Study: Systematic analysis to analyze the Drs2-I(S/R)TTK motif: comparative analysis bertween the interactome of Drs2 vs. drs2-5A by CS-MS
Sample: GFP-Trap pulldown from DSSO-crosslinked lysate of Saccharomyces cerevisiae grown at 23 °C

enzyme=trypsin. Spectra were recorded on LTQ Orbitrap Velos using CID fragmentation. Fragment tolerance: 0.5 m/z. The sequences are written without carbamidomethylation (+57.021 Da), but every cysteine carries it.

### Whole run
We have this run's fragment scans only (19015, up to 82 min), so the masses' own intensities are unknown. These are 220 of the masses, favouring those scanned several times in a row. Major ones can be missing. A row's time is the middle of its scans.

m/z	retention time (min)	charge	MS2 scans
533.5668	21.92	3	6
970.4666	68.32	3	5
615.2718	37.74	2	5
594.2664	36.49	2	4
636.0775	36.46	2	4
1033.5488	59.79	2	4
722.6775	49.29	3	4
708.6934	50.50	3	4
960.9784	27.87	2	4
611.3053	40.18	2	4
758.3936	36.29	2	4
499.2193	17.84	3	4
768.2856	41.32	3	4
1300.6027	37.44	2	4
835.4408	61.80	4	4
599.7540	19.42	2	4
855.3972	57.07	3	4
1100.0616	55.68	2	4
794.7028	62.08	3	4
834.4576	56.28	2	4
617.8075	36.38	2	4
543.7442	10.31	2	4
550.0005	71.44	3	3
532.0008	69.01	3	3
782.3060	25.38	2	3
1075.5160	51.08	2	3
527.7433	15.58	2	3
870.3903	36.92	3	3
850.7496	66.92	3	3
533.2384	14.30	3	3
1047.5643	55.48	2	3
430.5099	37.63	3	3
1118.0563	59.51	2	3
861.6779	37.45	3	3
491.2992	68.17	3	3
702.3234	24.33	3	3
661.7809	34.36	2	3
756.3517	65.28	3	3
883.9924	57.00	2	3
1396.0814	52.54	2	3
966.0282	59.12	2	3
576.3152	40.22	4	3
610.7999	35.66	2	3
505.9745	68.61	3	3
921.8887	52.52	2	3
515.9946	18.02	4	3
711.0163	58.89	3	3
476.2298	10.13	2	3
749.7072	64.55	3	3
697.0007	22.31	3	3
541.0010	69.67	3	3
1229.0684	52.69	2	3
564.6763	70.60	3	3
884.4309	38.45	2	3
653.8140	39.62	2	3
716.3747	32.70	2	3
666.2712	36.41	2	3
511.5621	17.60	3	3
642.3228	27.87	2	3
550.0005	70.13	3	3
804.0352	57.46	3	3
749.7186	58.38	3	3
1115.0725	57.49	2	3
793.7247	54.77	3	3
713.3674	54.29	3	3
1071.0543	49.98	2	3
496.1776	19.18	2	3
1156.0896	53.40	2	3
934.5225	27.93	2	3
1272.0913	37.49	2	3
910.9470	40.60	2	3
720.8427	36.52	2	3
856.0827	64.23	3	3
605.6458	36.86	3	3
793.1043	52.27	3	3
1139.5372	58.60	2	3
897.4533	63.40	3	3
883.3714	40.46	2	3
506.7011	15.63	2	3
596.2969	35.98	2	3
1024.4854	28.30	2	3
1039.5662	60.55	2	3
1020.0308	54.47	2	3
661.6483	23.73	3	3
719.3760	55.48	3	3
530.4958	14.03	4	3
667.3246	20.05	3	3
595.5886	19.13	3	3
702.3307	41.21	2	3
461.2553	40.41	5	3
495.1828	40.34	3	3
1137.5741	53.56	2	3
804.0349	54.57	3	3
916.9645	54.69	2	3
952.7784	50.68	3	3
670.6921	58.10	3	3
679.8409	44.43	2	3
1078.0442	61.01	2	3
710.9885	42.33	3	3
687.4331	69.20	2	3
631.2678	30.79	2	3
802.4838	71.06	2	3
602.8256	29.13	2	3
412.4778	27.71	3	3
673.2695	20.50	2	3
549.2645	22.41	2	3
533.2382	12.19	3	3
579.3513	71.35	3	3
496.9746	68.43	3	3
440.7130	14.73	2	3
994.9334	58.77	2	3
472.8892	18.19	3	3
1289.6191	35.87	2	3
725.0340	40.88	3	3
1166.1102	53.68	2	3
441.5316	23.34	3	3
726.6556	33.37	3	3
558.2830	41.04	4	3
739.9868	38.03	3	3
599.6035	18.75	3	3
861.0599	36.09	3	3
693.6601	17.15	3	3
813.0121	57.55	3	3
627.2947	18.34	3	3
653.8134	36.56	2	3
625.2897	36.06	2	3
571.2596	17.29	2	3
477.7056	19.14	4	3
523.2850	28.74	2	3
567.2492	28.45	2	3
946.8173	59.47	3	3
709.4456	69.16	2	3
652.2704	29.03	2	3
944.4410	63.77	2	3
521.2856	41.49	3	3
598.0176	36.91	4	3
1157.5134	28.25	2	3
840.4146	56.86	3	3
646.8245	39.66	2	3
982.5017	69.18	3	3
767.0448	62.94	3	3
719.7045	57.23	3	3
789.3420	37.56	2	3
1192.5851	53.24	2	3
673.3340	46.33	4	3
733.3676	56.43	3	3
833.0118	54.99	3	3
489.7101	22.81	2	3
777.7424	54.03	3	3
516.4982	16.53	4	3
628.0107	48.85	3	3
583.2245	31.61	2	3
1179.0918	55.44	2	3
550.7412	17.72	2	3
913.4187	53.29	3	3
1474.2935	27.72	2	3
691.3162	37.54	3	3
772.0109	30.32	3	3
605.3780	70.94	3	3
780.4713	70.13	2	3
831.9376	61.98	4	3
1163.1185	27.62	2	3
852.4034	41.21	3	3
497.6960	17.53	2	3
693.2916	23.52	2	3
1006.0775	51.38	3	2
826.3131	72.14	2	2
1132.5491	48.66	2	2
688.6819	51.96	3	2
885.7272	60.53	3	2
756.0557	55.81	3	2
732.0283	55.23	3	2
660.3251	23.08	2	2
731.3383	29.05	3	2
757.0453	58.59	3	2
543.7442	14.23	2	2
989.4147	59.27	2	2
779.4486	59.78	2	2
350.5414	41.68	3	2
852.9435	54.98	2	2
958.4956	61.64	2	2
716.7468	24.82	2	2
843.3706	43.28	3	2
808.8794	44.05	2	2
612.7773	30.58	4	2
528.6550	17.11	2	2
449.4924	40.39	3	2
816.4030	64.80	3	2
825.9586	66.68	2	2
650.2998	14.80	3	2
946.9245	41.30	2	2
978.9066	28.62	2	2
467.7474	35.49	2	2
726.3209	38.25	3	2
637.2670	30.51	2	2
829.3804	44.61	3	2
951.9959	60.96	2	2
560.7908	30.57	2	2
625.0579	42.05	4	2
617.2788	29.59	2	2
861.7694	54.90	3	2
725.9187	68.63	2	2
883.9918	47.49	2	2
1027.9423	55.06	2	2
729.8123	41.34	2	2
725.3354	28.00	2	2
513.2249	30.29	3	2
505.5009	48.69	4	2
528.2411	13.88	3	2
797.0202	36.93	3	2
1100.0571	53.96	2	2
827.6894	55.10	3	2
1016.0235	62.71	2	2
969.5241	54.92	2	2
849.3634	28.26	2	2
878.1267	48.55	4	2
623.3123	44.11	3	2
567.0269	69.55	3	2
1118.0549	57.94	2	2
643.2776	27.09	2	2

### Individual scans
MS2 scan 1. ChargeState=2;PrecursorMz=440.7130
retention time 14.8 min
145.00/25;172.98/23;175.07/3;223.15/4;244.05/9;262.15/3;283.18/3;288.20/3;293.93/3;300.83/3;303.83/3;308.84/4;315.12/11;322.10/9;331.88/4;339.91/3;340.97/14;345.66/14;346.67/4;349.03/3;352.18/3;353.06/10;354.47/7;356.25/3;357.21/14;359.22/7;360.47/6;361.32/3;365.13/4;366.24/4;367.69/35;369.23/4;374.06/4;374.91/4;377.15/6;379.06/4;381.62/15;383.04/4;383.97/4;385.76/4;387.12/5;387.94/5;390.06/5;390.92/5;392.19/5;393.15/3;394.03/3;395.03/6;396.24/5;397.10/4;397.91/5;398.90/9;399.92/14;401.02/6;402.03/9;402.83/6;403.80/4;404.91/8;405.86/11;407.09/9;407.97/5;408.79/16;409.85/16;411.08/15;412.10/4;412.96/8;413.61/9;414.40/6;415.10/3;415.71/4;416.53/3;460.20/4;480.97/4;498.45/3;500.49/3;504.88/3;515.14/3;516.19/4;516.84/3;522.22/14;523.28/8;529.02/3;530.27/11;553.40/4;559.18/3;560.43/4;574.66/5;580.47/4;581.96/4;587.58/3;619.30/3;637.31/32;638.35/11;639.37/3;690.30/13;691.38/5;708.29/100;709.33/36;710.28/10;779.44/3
Peptide matches:
* TAADTVM[Oxidation]R: 99%
Peak labels: y1 175.07, y2 322.10, y4 522.22, y5 637.31, y6 708.29, b2 172.98, b3 244.05, b5 460.20, b6 559.18, y6-H2O 690.30, a2 145.00, y5 M+1 638.35, y6-H2O M+1 691.38, y6 M+1 709.33

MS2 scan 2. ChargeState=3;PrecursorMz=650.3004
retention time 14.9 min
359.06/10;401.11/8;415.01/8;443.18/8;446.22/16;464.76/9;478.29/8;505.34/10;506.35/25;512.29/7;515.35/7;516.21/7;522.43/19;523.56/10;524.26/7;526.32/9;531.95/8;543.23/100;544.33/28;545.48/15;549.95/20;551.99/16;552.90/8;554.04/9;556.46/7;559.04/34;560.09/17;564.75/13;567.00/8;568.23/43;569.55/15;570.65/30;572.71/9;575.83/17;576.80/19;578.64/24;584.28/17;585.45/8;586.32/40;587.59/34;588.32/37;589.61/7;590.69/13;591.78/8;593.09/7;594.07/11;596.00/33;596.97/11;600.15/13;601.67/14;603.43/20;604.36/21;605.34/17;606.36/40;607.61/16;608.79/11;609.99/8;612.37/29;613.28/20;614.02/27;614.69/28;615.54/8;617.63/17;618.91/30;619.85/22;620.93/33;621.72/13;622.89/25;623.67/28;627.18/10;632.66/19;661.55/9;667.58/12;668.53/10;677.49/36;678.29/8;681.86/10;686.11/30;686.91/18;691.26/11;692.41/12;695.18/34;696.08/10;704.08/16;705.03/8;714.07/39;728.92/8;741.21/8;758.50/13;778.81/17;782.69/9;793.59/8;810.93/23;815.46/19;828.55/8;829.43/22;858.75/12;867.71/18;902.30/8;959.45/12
Peptide matches:
* QSLGHGQ[Deamidated]HGSGSGQSPSPSR: 95%
Peak labels: y3 359.06, y4 446.22, y5 543.23, y7 758.50, y8 815.46, y10 959.45, y13^2+ 620.93, y15^2+ 714.07, y17^2+ 810.93, b12^2+ 568.23, b15^2+ 704.08, y5 M+1 544.33

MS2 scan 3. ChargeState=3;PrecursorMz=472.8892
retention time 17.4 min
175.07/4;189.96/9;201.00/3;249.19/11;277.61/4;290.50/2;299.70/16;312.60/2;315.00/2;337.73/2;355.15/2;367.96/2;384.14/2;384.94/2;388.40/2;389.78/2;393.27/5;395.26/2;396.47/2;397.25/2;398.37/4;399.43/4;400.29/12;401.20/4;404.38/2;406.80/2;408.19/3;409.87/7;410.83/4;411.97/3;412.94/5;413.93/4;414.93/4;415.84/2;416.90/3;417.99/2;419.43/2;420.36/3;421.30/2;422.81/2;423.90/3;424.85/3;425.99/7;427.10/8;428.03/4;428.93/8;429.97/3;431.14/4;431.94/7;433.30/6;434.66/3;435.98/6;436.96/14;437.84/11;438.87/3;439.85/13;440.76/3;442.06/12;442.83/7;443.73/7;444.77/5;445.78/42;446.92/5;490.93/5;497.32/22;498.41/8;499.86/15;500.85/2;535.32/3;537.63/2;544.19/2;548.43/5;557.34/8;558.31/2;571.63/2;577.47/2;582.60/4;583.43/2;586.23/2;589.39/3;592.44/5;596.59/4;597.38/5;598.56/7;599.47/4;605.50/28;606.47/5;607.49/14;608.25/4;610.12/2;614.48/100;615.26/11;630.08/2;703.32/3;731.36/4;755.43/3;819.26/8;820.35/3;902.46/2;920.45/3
Peptide matches:
* [Acetyl]-M[Oxidation]NDDRETPPKR: 99%
Peak labels: y1 175.07, y3 400.29, y4 497.32, y4^2+ 249.19, y5^2+ 299.70, y7^2+ 442.06, y8^2+ 499.86, y10^2+ 614.48, b1 189.96, b6 819.26, y10-H2O^2+ 605.50, y3 M+1 401.20, y4 M+1 498.41, b6 M+1 820.35

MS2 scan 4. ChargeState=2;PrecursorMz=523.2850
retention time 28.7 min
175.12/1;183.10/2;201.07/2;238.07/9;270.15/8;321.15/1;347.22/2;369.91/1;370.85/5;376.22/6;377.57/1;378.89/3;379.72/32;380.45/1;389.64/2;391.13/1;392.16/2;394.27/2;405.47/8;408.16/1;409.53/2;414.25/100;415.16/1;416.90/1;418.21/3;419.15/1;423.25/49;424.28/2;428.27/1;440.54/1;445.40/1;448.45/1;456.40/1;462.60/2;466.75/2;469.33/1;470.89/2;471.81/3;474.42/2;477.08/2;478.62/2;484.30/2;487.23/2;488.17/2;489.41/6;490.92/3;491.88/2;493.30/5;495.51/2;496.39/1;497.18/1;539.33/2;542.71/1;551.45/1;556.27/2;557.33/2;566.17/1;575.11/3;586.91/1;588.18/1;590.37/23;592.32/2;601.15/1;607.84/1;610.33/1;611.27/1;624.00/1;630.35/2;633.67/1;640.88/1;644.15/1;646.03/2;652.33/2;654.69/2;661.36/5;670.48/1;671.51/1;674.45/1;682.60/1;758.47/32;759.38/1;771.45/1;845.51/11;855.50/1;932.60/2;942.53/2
Peptide matches:
* LSSPATLNSR: 99%
Peak labels: y3 376.22, y4 489.41, y5 590.37, y6 661.36, y7 758.47, y7^2+ 379.72, y8 845.51, y8^2+ 423.25, y9 932.60, y9^2+ 466.75, b2 201.07, b6 557.33, y8-H2O^2+ 414.25, b2-H2O 183.10, b3-H2O 270.15, b7-H2O 652.33, y7 M+1 759.38

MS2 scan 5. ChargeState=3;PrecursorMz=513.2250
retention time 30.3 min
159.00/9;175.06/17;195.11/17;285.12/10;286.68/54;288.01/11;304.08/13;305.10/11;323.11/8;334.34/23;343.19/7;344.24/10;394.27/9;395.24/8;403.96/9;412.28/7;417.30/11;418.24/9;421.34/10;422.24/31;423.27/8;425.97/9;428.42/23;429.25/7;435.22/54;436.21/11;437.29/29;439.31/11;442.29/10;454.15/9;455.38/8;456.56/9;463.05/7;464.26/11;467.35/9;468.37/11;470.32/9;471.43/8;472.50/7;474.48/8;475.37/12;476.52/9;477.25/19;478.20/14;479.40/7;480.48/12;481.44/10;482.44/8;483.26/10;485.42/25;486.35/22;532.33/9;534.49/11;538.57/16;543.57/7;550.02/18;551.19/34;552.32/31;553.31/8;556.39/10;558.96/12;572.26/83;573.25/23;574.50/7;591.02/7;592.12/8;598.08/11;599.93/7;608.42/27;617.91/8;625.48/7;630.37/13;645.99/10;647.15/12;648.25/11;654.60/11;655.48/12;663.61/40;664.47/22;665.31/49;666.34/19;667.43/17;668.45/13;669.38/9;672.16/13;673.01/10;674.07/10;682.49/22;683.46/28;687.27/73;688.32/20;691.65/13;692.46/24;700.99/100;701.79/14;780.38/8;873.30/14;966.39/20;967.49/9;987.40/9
Peptide matches:
* HGQVENWDHMER: 99%
Peak labels: y1 175.06, y2 304.08, y3 435.22, y4 572.26, y4^2+ 286.68, y5 687.27, y6 873.30, y6^2+ 437.29, y7 987.40, y8^2+ 558.96, y9^2+ 608.42, y11^2+ 700.99, b2 195.11, b3 323.11, b4 422.24, b5 551.19, b6 665.31, b8 966.39, b10^2+ 617.91, b11^2+ 682.49, Imm-W 159.00, b4 M+1 423.27, y3 M+1 436.21, y4 M+1 573.25, b6 M+1 666.34, y5 M+1 688.32, b8 M+1 967.49

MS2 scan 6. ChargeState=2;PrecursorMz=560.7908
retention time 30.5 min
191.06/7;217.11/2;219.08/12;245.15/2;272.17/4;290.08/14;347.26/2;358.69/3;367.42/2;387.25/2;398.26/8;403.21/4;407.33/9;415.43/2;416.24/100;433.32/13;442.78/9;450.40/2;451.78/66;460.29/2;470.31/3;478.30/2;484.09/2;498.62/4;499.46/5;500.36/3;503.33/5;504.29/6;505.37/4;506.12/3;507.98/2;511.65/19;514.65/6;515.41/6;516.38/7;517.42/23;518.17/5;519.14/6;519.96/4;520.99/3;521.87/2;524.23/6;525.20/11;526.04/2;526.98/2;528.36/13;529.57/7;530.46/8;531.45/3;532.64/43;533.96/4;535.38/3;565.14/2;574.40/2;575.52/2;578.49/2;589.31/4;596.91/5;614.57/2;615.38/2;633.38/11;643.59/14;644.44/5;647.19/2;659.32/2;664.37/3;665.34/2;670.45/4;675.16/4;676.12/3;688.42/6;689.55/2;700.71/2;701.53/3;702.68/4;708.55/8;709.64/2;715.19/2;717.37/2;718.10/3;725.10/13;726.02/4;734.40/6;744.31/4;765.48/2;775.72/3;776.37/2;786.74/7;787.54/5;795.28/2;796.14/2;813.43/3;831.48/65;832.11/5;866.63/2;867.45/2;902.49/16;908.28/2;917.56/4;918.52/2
Peptide matches:
* AFAPTTVNSGR: 99%
Peak labels: y4 433.32, y5 532.64, y6 633.38, y7 734.40, y8 831.48, y8^2+ 416.24, y9 902.49, y9^2+ 451.78, y10^2+ 525.20, b2 219.08, b3 290.08, b4 387.25, b6 589.31, b7 688.42, y8-H2O 813.43, y8-H2O^2+ 407.33, y9-H2O^2+ 442.78, b3-H2O 272.17, b5-H2O 470.31, b7-H2O 670.45, b7 M+1 689.55

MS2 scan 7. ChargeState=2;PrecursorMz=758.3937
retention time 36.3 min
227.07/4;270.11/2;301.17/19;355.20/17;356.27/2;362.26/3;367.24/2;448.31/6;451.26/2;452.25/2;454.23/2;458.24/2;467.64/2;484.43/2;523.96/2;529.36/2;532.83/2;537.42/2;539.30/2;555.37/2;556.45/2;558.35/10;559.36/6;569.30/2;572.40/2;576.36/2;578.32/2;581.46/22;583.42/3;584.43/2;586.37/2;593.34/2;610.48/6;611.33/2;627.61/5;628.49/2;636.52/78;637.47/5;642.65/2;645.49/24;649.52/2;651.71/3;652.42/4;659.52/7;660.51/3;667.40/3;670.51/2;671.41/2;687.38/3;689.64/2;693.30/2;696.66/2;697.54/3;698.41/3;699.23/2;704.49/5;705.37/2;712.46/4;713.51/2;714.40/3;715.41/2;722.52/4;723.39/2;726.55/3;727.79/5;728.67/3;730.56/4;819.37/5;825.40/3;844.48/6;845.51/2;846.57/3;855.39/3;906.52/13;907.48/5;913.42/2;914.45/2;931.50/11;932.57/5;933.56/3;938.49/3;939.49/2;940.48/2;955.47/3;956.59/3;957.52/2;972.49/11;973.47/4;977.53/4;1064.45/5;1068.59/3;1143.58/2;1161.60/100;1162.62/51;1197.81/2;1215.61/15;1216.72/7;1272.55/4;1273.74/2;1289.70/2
Peptide matches:
* IIQPSASDQQFPGK: 99%
Peak labels: y3 301.17, y4 448.31, y5 576.36, y6 704.49, y7 819.37, y8 906.52, y9 977.53, y10 1064.45, y11 1161.60, y11^2+ 581.46, y12 1289.70, y12^2+ 645.49, b2 227.07, b3 355.20, b6 610.48, b7 697.54, b10 1068.59, b11 1215.61, y5-H2O 558.35, y6-NH3 687.38, y11-H2O 1143.58, y12-H2O^2+ 636.52, b6-NH3 593.34, b3 M+1 356.27, b6 M+1 611.33, y6 M+1 705.37, y8 M+1 907.48, y11 M+1 1162.62, b11 M+1 1216.72

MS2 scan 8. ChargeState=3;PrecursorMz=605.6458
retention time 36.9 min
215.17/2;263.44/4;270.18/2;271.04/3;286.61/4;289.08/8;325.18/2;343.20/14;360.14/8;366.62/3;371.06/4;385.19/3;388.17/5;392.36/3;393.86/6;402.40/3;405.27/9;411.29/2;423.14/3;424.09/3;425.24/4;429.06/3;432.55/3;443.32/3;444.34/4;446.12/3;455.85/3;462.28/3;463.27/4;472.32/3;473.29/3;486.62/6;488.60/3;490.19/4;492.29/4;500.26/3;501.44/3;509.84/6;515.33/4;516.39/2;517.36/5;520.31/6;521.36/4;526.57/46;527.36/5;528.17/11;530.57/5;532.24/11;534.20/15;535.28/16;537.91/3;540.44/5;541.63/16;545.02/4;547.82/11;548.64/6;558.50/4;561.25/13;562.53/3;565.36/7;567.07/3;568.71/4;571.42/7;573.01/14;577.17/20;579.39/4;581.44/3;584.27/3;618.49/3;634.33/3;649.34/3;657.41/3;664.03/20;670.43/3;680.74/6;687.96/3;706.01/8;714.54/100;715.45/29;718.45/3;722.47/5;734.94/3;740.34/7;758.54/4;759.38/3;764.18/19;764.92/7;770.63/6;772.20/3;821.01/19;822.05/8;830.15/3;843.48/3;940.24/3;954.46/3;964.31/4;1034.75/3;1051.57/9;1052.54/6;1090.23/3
Peptide matches:
* SSNVTFKPPVTHDMVR: 99%
Peak labels: y3 405.27, y5 657.41, y8 954.46, y9 1051.57, y9^2+ 526.57, y11^2+ 664.03, y12^2+ 714.54, y13^2+ 764.18, b3 289.08, b13^2+ 706.01, a4 360.14, y14^3+ or b15^3+ 547.82, b15^2+ or y14^2+ 821.01, y9 M+1 1052.54

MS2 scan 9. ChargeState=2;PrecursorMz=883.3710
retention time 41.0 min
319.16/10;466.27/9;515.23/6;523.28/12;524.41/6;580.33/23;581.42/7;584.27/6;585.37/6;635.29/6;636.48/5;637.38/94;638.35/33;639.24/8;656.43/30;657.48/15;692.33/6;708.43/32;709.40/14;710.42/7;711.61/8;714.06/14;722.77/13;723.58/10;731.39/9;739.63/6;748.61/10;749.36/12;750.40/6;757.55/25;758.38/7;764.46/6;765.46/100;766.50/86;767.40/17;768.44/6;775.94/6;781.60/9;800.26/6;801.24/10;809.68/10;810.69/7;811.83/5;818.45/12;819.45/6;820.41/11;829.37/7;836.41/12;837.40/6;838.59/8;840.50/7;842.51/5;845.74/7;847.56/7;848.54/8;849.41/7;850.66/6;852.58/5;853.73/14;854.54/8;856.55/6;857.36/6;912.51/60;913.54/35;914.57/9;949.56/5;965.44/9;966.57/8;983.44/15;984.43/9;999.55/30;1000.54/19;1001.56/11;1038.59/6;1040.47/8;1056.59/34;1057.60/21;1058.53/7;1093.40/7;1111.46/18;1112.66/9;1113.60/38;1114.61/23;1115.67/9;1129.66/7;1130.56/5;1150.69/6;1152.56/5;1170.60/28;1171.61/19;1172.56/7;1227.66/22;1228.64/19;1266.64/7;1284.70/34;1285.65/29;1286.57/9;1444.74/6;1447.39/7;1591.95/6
Peptide matches:
* FSSCGGGGGSFGAGGGFGSR: 99%
Peak labels: y3 319.16, y4 466.27, y5 523.28, y6 580.33, y7 637.38, y8 708.43, y9 765.46, y10 912.51, y11 999.55, y12 1056.59, y13 1113.60, y14 1170.60, y15 1227.66, y16 1284.70, y17 1444.74, b9 767.40, b12 1058.53, b13 1129.66, y12-H2O 1038.59, y14-H2O 1152.56, y16-H2O 1266.64, y17-H2O^2+ 714.06, y18-H2O^2+ 757.55, b7-H2O 635.29, b8-H2O 692.33, b9-H2O 749.36, b10-H2O 836.41, b11-H2O 983.44, b12-H2O 1040.47, b13-H2O 1111.46, y6 M+1 581.42, y7 M+1 638.35, y8 M+1 709.40, b9-H2O M+1 750.40, b9 M+1 768.44, b10-H2O M+1 837.40, y10 M+1 913.54, b11-H2O M+1 984.43, y11 M+1 1000.54, y12 M+1 1057.60, y13 M+1 1114.61, b13 M+1 1130.56, y14 M+1 1171.61, y15 M+1 1228.64, y16 M+1 1285.65

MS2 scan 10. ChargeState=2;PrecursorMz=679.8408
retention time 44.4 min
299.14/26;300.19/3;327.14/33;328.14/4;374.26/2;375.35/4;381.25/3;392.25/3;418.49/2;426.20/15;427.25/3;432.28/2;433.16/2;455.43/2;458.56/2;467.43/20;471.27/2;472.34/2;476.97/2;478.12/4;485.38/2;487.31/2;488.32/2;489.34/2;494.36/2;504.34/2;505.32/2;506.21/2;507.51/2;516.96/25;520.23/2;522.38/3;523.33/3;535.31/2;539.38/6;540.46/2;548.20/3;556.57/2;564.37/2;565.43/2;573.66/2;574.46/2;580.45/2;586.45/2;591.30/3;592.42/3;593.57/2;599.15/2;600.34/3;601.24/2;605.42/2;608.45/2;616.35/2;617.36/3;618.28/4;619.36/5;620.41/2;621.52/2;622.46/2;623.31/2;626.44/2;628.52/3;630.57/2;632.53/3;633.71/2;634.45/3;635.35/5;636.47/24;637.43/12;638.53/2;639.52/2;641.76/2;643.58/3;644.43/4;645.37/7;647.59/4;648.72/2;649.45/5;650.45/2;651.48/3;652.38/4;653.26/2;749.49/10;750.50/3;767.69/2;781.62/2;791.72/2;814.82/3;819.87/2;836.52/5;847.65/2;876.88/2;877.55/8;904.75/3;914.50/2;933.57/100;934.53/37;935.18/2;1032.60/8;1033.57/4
Peptide matches:
* YYVPSPYQVSR: 99%
Peak labels: y4 489.34, y5 652.38, y6 749.49, y7 836.52, y8 933.57, y8^2+ 467.43, y9 1032.60, y9^2+ 516.96, b2 327.14, b3 426.20, b4 523.33, y5-H2O 634.45, y5-NH3 635.35, b4-H2O 505.32, a2 299.14, b3 M+1 427.25, y5 M+1 653.26, y6 M+1 750.50, y8 M+1 934.53, y9 M+1 1033.57

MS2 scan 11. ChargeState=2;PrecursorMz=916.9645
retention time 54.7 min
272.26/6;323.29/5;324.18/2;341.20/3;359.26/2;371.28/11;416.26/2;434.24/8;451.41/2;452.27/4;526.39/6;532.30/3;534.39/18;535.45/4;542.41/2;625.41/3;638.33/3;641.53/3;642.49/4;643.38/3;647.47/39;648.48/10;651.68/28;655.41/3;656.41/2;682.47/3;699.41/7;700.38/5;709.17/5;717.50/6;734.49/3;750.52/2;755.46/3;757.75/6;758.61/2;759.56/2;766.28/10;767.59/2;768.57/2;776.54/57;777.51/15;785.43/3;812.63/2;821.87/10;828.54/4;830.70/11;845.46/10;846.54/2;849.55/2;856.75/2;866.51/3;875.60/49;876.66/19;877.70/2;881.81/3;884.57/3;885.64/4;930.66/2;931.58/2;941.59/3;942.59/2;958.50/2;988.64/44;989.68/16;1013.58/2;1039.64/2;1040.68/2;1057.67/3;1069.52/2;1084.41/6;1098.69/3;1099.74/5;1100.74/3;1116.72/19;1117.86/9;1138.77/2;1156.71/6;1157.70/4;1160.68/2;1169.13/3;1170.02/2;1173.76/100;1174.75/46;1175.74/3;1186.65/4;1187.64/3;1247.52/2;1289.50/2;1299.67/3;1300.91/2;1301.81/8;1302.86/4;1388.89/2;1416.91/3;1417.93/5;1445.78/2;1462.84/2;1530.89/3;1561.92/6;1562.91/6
Peptide matches:
* [Acetyl]-MENDKGQLVELYVPR: 99%
Peak labels: y2 272.26, y3 371.28, y4 534.39, y5 647.47, y6 776.54, y7 875.60, y8 988.64, y9 1116.72, y10 1173.76, y11 1301.81, y11^2+ 651.68, y12 1416.91, y13 1530.89, y13^2+ 766.28, y14^2+ 830.70, b4 532.30, b6 717.50, b7 845.46, b8 958.50, b9 1057.67, b10 1186.65, b11 1299.67, b12 1462.84, b13 1561.92, y6-NH3 759.56, y9-H2O 1098.69, y9-NH3 1099.74, y10-NH3 1156.71, b6-H2O 699.41, b9-H2O 1039.64, b12-NH3 1445.78, y4 M+1 535.45, y5 M+1 648.48, y6 M+1 777.51, b7 M+1 846.54, y7 M+1 876.66, y8 M+1 989.68, y9-NH3 M+1 1100.74, y9 M+1 1117.86, y10-NH3 M+1 1157.70, y10 M+1 1174.75, b10 M+1 1187.64, y11 M+1 1302.86, b13 M+1 1562.91

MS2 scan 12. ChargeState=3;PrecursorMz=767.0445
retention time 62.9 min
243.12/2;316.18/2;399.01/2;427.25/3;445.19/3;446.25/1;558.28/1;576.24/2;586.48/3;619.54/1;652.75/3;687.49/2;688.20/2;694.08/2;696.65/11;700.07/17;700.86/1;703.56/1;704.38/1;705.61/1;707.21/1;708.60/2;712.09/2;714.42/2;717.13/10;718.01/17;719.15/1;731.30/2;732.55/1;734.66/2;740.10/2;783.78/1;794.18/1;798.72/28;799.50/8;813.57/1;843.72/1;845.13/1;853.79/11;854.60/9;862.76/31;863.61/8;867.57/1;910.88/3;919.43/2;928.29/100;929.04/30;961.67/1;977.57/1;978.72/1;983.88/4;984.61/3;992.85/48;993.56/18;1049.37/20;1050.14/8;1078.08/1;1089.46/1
Peptide matches:
* SDLEMQYETLQEELMALKK: 99%
Peak labels: y11^2+ 652.75, y12^2+ 717.13, y14^2+ 862.76, y15^2+ 928.29, y16^2+ 992.85, y17^2+ 1049.37, y17^3+ 700.07, b3 316.18, b4 445.19, b4-H2O 427.25, y13^2+ or b13^2+ 798.72, y14-H2O^2+ or y14-NH3^2+ 853.79, b4 M+1 446.25

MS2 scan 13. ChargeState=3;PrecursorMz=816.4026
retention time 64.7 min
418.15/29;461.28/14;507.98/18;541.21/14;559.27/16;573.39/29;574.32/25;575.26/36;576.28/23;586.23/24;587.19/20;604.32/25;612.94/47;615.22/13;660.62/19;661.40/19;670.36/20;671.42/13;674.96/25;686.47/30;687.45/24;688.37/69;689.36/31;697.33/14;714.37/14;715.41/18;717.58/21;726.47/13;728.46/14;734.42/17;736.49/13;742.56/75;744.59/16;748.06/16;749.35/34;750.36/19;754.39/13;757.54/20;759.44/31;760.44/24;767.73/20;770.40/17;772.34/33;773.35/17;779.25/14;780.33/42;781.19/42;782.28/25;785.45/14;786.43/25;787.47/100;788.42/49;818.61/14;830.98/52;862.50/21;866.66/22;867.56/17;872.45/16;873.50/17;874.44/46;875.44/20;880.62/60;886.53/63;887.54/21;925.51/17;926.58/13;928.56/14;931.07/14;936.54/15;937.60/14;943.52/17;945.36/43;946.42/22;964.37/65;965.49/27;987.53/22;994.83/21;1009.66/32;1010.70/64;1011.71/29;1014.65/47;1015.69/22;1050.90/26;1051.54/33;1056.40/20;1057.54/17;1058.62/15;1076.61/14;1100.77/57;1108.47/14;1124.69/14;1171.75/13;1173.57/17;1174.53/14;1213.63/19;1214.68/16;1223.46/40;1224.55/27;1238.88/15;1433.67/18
Peptide matches:
* ASGEDVEEFGSDPIQVVNNLVTK: 99%
Peak labels: y5 574.32, y6 688.37, y7 787.47, y8 886.53, y9 1014.65, y9^2+ 507.98, y11^2+ 612.94, y13^2+ 714.37, y14^2+ 742.56, y17^2+ 945.36, b6 559.27, b9 964.37, b11 1108.47, b12 1223.46, b14 1433.67, b14^2+ 717.58, b15^2+ 781.19, b16^2+ 830.98, b20^2+ 1050.90, b21^2+ 1100.77, y7-NH3 770.40, b6-H2O 541.21, b15-H2O^2+ 772.34, y16^2+ or b17^2+ 880.62, y18^2+ or b19^2+ 994.83, y6 M+1 689.36, y7 M+1 788.42, y8 M+1 887.54, b9 M+1 965.49, y9 M+1 1015.69, b12 M+1 1224.55

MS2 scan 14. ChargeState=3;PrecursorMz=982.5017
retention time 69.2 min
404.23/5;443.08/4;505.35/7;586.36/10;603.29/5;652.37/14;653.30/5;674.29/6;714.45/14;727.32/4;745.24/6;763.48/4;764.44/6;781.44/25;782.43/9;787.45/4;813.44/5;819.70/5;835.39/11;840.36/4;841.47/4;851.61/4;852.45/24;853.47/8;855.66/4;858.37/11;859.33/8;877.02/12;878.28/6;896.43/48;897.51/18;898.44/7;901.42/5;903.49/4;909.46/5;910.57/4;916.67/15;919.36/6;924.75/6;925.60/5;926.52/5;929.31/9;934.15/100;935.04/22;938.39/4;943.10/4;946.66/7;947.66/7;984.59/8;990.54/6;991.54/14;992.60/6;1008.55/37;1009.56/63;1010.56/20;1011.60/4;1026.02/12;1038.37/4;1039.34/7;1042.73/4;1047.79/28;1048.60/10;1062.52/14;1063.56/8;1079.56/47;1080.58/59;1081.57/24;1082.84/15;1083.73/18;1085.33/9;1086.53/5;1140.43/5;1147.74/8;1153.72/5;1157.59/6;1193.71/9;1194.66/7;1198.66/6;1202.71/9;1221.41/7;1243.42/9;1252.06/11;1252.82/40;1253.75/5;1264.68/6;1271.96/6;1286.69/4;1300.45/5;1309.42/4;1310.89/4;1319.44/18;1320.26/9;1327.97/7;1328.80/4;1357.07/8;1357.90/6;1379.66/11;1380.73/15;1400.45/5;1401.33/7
Peptide matches:
* DNVNPQLAGVAPGYGIDALAIDEFTLGSK: 99%
Peak labels: y4 404.23, y5 505.35, y6 652.37, y8 896.43, y9 1009.56, y10 1080.58, y11 1193.71, y12 1264.68, y13 1379.66, y18^2+ 934.15, y21^2+ 1047.79, y25^2+ 1252.06, b8 852.45, b9 909.46, b10 1008.55, b11 1079.56, b17^2+ 841.47, b21^2+ 1026.02, b27^2+ 1357.07, b8-NH3 835.39, b10-H2O 990.54, y7 or b7 781.44, b10-NH3 or y9-H2O 991.54, b11-NH3 or y10-H2O 1062.52, y6 M+1 653.30, b8 M+1 853.47, y8 M+1 897.51, y9 M+1 1010.56, y10 M+1 1081.57

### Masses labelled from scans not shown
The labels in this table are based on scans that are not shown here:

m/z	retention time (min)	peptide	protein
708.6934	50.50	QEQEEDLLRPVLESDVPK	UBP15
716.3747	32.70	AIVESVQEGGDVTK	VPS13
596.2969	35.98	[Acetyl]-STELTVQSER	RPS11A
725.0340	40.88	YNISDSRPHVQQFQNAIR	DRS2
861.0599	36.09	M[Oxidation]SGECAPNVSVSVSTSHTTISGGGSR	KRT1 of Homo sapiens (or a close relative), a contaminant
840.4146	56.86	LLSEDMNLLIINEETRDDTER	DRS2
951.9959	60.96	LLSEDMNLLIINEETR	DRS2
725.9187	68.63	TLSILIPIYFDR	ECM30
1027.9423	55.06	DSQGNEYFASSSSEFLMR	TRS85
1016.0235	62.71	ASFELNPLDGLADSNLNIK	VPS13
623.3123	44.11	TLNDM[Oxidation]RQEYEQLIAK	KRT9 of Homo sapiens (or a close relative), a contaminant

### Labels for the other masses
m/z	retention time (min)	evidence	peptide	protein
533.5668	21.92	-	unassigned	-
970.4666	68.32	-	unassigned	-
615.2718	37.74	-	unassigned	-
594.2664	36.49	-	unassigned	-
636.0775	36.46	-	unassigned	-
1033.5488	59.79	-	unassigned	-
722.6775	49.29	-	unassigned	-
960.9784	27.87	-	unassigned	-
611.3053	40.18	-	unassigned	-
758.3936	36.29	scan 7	IIQPSASDQQFPGK	TRS31
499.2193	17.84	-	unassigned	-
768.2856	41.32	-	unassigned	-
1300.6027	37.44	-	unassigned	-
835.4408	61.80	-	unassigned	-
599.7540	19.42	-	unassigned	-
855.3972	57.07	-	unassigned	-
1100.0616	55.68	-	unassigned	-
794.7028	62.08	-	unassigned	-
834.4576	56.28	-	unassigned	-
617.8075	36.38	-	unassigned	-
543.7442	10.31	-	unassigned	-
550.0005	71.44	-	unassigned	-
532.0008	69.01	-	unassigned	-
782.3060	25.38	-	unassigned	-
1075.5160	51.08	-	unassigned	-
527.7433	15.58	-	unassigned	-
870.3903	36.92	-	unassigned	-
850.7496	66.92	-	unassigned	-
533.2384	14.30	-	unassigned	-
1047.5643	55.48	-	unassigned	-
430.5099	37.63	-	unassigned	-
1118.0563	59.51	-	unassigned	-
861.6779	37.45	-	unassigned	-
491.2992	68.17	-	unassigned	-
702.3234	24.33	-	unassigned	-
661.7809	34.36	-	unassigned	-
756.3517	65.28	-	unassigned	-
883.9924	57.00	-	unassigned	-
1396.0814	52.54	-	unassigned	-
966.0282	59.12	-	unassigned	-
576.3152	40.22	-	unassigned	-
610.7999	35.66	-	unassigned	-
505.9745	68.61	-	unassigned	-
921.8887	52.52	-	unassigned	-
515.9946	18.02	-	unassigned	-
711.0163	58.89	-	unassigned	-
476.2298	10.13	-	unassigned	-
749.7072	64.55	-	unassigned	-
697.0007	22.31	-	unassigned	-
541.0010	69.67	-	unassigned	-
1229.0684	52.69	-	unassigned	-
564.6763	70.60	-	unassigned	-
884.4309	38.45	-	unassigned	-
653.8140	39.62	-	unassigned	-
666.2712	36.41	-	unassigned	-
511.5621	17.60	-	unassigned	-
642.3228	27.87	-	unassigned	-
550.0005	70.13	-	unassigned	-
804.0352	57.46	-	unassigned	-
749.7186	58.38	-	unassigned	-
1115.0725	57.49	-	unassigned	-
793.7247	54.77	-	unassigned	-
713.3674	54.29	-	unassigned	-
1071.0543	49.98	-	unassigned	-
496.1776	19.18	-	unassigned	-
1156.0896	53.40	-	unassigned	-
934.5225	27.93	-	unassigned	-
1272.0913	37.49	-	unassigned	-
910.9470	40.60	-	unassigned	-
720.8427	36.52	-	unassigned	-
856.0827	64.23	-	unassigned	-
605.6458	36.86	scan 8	SSNVTFKPPVTHDMVR	CHO2
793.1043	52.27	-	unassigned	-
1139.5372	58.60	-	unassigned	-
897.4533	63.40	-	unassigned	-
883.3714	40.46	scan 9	FSSCGGGGGSFGAGGGFGSR	KRT1 of Homo sapiens (or a close relative), a contaminant
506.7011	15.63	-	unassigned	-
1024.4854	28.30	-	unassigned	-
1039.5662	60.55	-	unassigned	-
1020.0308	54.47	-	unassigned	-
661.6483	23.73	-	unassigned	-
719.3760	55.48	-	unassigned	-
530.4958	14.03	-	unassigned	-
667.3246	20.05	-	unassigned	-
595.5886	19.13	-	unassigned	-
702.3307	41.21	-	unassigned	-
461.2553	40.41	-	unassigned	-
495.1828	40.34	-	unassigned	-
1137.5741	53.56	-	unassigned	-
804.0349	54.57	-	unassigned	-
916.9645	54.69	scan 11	[Acetyl]-MENDKGQLVELYVPR	RPS21A (or a close relative)
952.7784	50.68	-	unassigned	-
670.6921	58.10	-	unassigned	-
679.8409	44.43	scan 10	YYVPSPYQVSR	DOP1
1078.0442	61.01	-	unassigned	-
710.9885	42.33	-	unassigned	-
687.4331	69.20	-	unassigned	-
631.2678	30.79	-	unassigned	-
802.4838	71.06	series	likely a PEG-type polymer or detergent, in a series 44.026 Da apart in neutral mass	-
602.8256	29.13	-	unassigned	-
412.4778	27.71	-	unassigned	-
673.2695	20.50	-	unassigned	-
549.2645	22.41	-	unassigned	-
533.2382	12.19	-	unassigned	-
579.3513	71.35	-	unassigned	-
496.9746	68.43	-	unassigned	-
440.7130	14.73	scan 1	TAADTVM[Oxidation]R	ASN2
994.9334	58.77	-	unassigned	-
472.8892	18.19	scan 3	[Acetyl]-M[Oxidation]NDDRETPPKR	DRS2
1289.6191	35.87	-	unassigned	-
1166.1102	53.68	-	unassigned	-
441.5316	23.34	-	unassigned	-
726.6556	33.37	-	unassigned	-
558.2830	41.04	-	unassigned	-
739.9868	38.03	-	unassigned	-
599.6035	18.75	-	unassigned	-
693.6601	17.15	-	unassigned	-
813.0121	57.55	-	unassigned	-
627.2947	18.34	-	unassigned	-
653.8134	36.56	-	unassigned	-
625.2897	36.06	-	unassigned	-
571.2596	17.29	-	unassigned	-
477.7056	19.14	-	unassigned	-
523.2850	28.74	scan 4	LSSPATLNSR	Trypsin (P00761) of Sus scrofa, a contaminant
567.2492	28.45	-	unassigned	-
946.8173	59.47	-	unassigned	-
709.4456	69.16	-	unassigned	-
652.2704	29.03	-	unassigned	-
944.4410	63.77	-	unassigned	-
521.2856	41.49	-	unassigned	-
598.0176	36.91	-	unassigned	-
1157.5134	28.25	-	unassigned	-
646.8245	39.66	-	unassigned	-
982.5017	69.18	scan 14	DNVNPQLAGVAPGYGIDALAIDEFTLGSK	TCB3
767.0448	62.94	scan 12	SDLEMQYETLQEELMALKK	KRT9 of Homo sapiens (or a close relative), a contaminant
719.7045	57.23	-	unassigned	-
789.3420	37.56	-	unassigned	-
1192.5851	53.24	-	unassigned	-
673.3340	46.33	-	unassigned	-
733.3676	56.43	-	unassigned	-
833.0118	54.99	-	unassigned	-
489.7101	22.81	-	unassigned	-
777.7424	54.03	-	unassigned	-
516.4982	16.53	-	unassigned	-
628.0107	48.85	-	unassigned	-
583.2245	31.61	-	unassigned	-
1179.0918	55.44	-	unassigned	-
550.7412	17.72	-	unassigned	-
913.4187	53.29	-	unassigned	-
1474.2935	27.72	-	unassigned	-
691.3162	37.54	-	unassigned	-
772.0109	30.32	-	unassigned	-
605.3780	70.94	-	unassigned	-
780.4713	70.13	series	likely a PEG-type polymer or detergent, in a series 44.026 Da apart in neutral mass	-
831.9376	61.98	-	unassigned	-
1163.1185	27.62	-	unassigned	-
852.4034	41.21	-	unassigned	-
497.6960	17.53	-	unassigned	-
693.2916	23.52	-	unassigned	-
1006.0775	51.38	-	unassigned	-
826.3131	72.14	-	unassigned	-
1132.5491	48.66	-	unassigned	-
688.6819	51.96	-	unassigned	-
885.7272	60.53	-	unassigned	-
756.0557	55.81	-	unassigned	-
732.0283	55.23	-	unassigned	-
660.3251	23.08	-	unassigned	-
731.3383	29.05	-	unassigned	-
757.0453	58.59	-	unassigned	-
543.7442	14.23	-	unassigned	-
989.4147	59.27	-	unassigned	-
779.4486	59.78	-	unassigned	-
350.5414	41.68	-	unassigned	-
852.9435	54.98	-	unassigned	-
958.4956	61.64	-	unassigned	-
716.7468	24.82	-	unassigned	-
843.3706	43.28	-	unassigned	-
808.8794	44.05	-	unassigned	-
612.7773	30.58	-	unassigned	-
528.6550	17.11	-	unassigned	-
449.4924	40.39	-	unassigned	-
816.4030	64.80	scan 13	ASGEDVEEFGSDPIQVVNNLVTK	DNF2
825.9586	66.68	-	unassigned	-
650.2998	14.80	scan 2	QSLGHGQ[Deamidated]HGSGSGQSPSPSR	HRNR of Homo sapiens, a contaminant
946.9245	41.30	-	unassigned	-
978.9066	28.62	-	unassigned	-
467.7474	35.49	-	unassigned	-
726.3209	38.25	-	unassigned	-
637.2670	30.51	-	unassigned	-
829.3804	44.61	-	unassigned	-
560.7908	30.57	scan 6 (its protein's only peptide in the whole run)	AFAPTTVNSGR	SEC61 (rests on one peptide)
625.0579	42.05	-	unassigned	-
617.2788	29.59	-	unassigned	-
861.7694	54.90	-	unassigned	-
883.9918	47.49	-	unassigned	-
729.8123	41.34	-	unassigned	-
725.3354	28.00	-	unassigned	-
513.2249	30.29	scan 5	HGQVENWDHMER	ARP3
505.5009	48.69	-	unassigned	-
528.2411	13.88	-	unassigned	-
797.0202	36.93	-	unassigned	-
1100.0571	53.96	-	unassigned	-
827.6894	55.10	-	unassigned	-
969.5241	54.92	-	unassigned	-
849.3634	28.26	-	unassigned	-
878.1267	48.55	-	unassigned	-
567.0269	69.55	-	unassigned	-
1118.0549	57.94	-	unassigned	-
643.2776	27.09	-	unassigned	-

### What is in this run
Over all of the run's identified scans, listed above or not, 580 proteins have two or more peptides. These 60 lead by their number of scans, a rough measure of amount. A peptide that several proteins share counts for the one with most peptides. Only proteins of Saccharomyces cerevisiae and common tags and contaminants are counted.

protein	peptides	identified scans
Phospholipid-transporting ATPase DRS2 (DRS2, P39524)	76	196
Keratin, type II cytoskeletal 1 (KRT1, P04264, Homo sapiens), a common contaminant	42	70
Pyruvate kinase 1 (CDC19, P00549)	38	66
1,3-beta-glucan synthase component FKS1 (FKS1, P38631)	52	64
Glyceraldehyde-3-phosphate dehydrogenase 2 (TDH2, P00358)	25	60
V-type proton ATPase subunit B (VMA2, P16140)	33	53
Heat shock protein SSA2 (SSA2, P10592)	29	52
Keratin, type I cytoskeletal 10 (KRT10, P13645, Homo sapiens), a common contaminant	31	51
Trypsin (P00761, Sus scrofa), a common contaminant	11	51
Elongation factor 1-alpha (TEF1, P02994)	25	50
Ribosome-associated molecular chaperone SSB2 (SSB2, P40150)	33	49
Plasma membrane ATPase 1 (PMA1, P05030)	29	45
Multifunctional protein URA2 (URA2, P07259)	37	41
Keratin, type II cytoskeletal 2 epidermal (KRT2, P35908, Homo sapiens), a common contaminant	29	40
Recyclin-1 (RCY1, P39531)	28	37
Pyruvate decarboxylase isozyme 1 (PDC1, P06169)	19	37
S-adenosylmethionine synthase 2 (SAM2, P19358)	22	35
Elongation factor 2 (EFT1, P32324)	25	34
Trafficking protein particle complex II-specific subunit 120 (TRS120, Q04183)	25	34
Rho-GTPase-activating protein RGD2 (RGD2, P43556)	24	34
Keratin, type I cytoskeletal 9 (KRT9, P35527, Homo sapiens), a common contaminant	19	34
Protein EMP47 (EMP47, P43555)	18	33
Elongation factor 3A (YEF3, P16521)	22	32
Enolase 2 (ENO2, P00925)	18	32
ATP-dependent molecular chaperone HSC82 (HSC82, P15108)	23	31
Trafficking protein particle complex III-specific subunit 85 (TRS85, P46944)	24	30
Coatomer subunit alpha (COP1, P53622)	23	29
Cell division control protein 48 (CDC48, P25694)	23	29
Phospholipid-transporting ATPase DNF1 (DNF1, P32660)	23	28
Fatty acid synthase subunit alpha (FAS2, P19097)	22	27
Polyphosphatidylinositol phosphatase INP53 (INP53, Q12271)	21	27
Alcohol dehydrogenase 1 (ADH1, P00330)	20	27
Phosphoglycerate kinase (PGK1, P00560)	21	26
Fatty acid synthase subunit beta (FAS1, P07149)	24	25
Import motor subunit, mitochondrial (SSC1, P0CS90)	21	25
Endoplasmic reticulum transmembrane helix translocase (SPF1, P39986)	22	24
Importin subunit beta-4 (KAP123, P40069)	21	24
Putative proline--tRNA ligase YHR020W (YHR020W, P38708)	21	24
Rho-GTPase-activating protein RGD3 (RGD3, P38870)	21	24
V-type proton ATPase catalytic subunit A (VMA1, P17255)	19	24
Endoplasmic reticulum chaperone BiP (KAR2, P16474)	19	23
Chitin synthase 1 (CHS1, P08004)	18	23
Intermembrane lipid transfer protein VPS13 (VPS13, Q07878)	19	22
Tubulin alpha-1 chain (TUB1, P09733)	13	22
ADP-ribosylation factor guanine nucleotide-exchange factor SEC7 (SEC7, P11075)	20	21
Trafficking protein particle complex II-specific subunit 130 (TRS130, Q03660)	20	21
Long-chain-fatty-acid--CoA ligase 1 (FAA1, P30624)	17	21
Phospholipid-transporting ATPase accessory subunit CDC50 (CDC50, P25656)	14	21
Small ribosomal subunit protein uS17A (RPS11A, P0CX47)	13	21
Fructose-bisphosphate aldolase (FBA1, P14540)	13	21
Large ribosomal subunit protein uL4A (RPL4A, P10664)	12	21
5-methyltetrahydropteroyltriglutamate--homocysteine methyltransferase (MET6, P05694)	16	20
Nuclear localization sequence-binding protein (NSR1, P27476)	15	20
Trafficking protein particle complex subunit 31 (TRS31, Q03337)	13	20
Magnesium-activated aldehyde dehydrogenase, cytosolic (ALD6, P54115)	17	19
Heat shock protein homolog SSE1 (SSE1, P32589)	16	19
Protein GVP36 (GVP36, P40531)	15	19
Acetyl-CoA carboxylase (ACC1, Q00955)	18	18
Phosphatidylinositol-3-phosphatase SAC1 (SAC1, P32368)	15	18
Small ribosomal subunit protein uS3 (RPS3, P05750)	15	18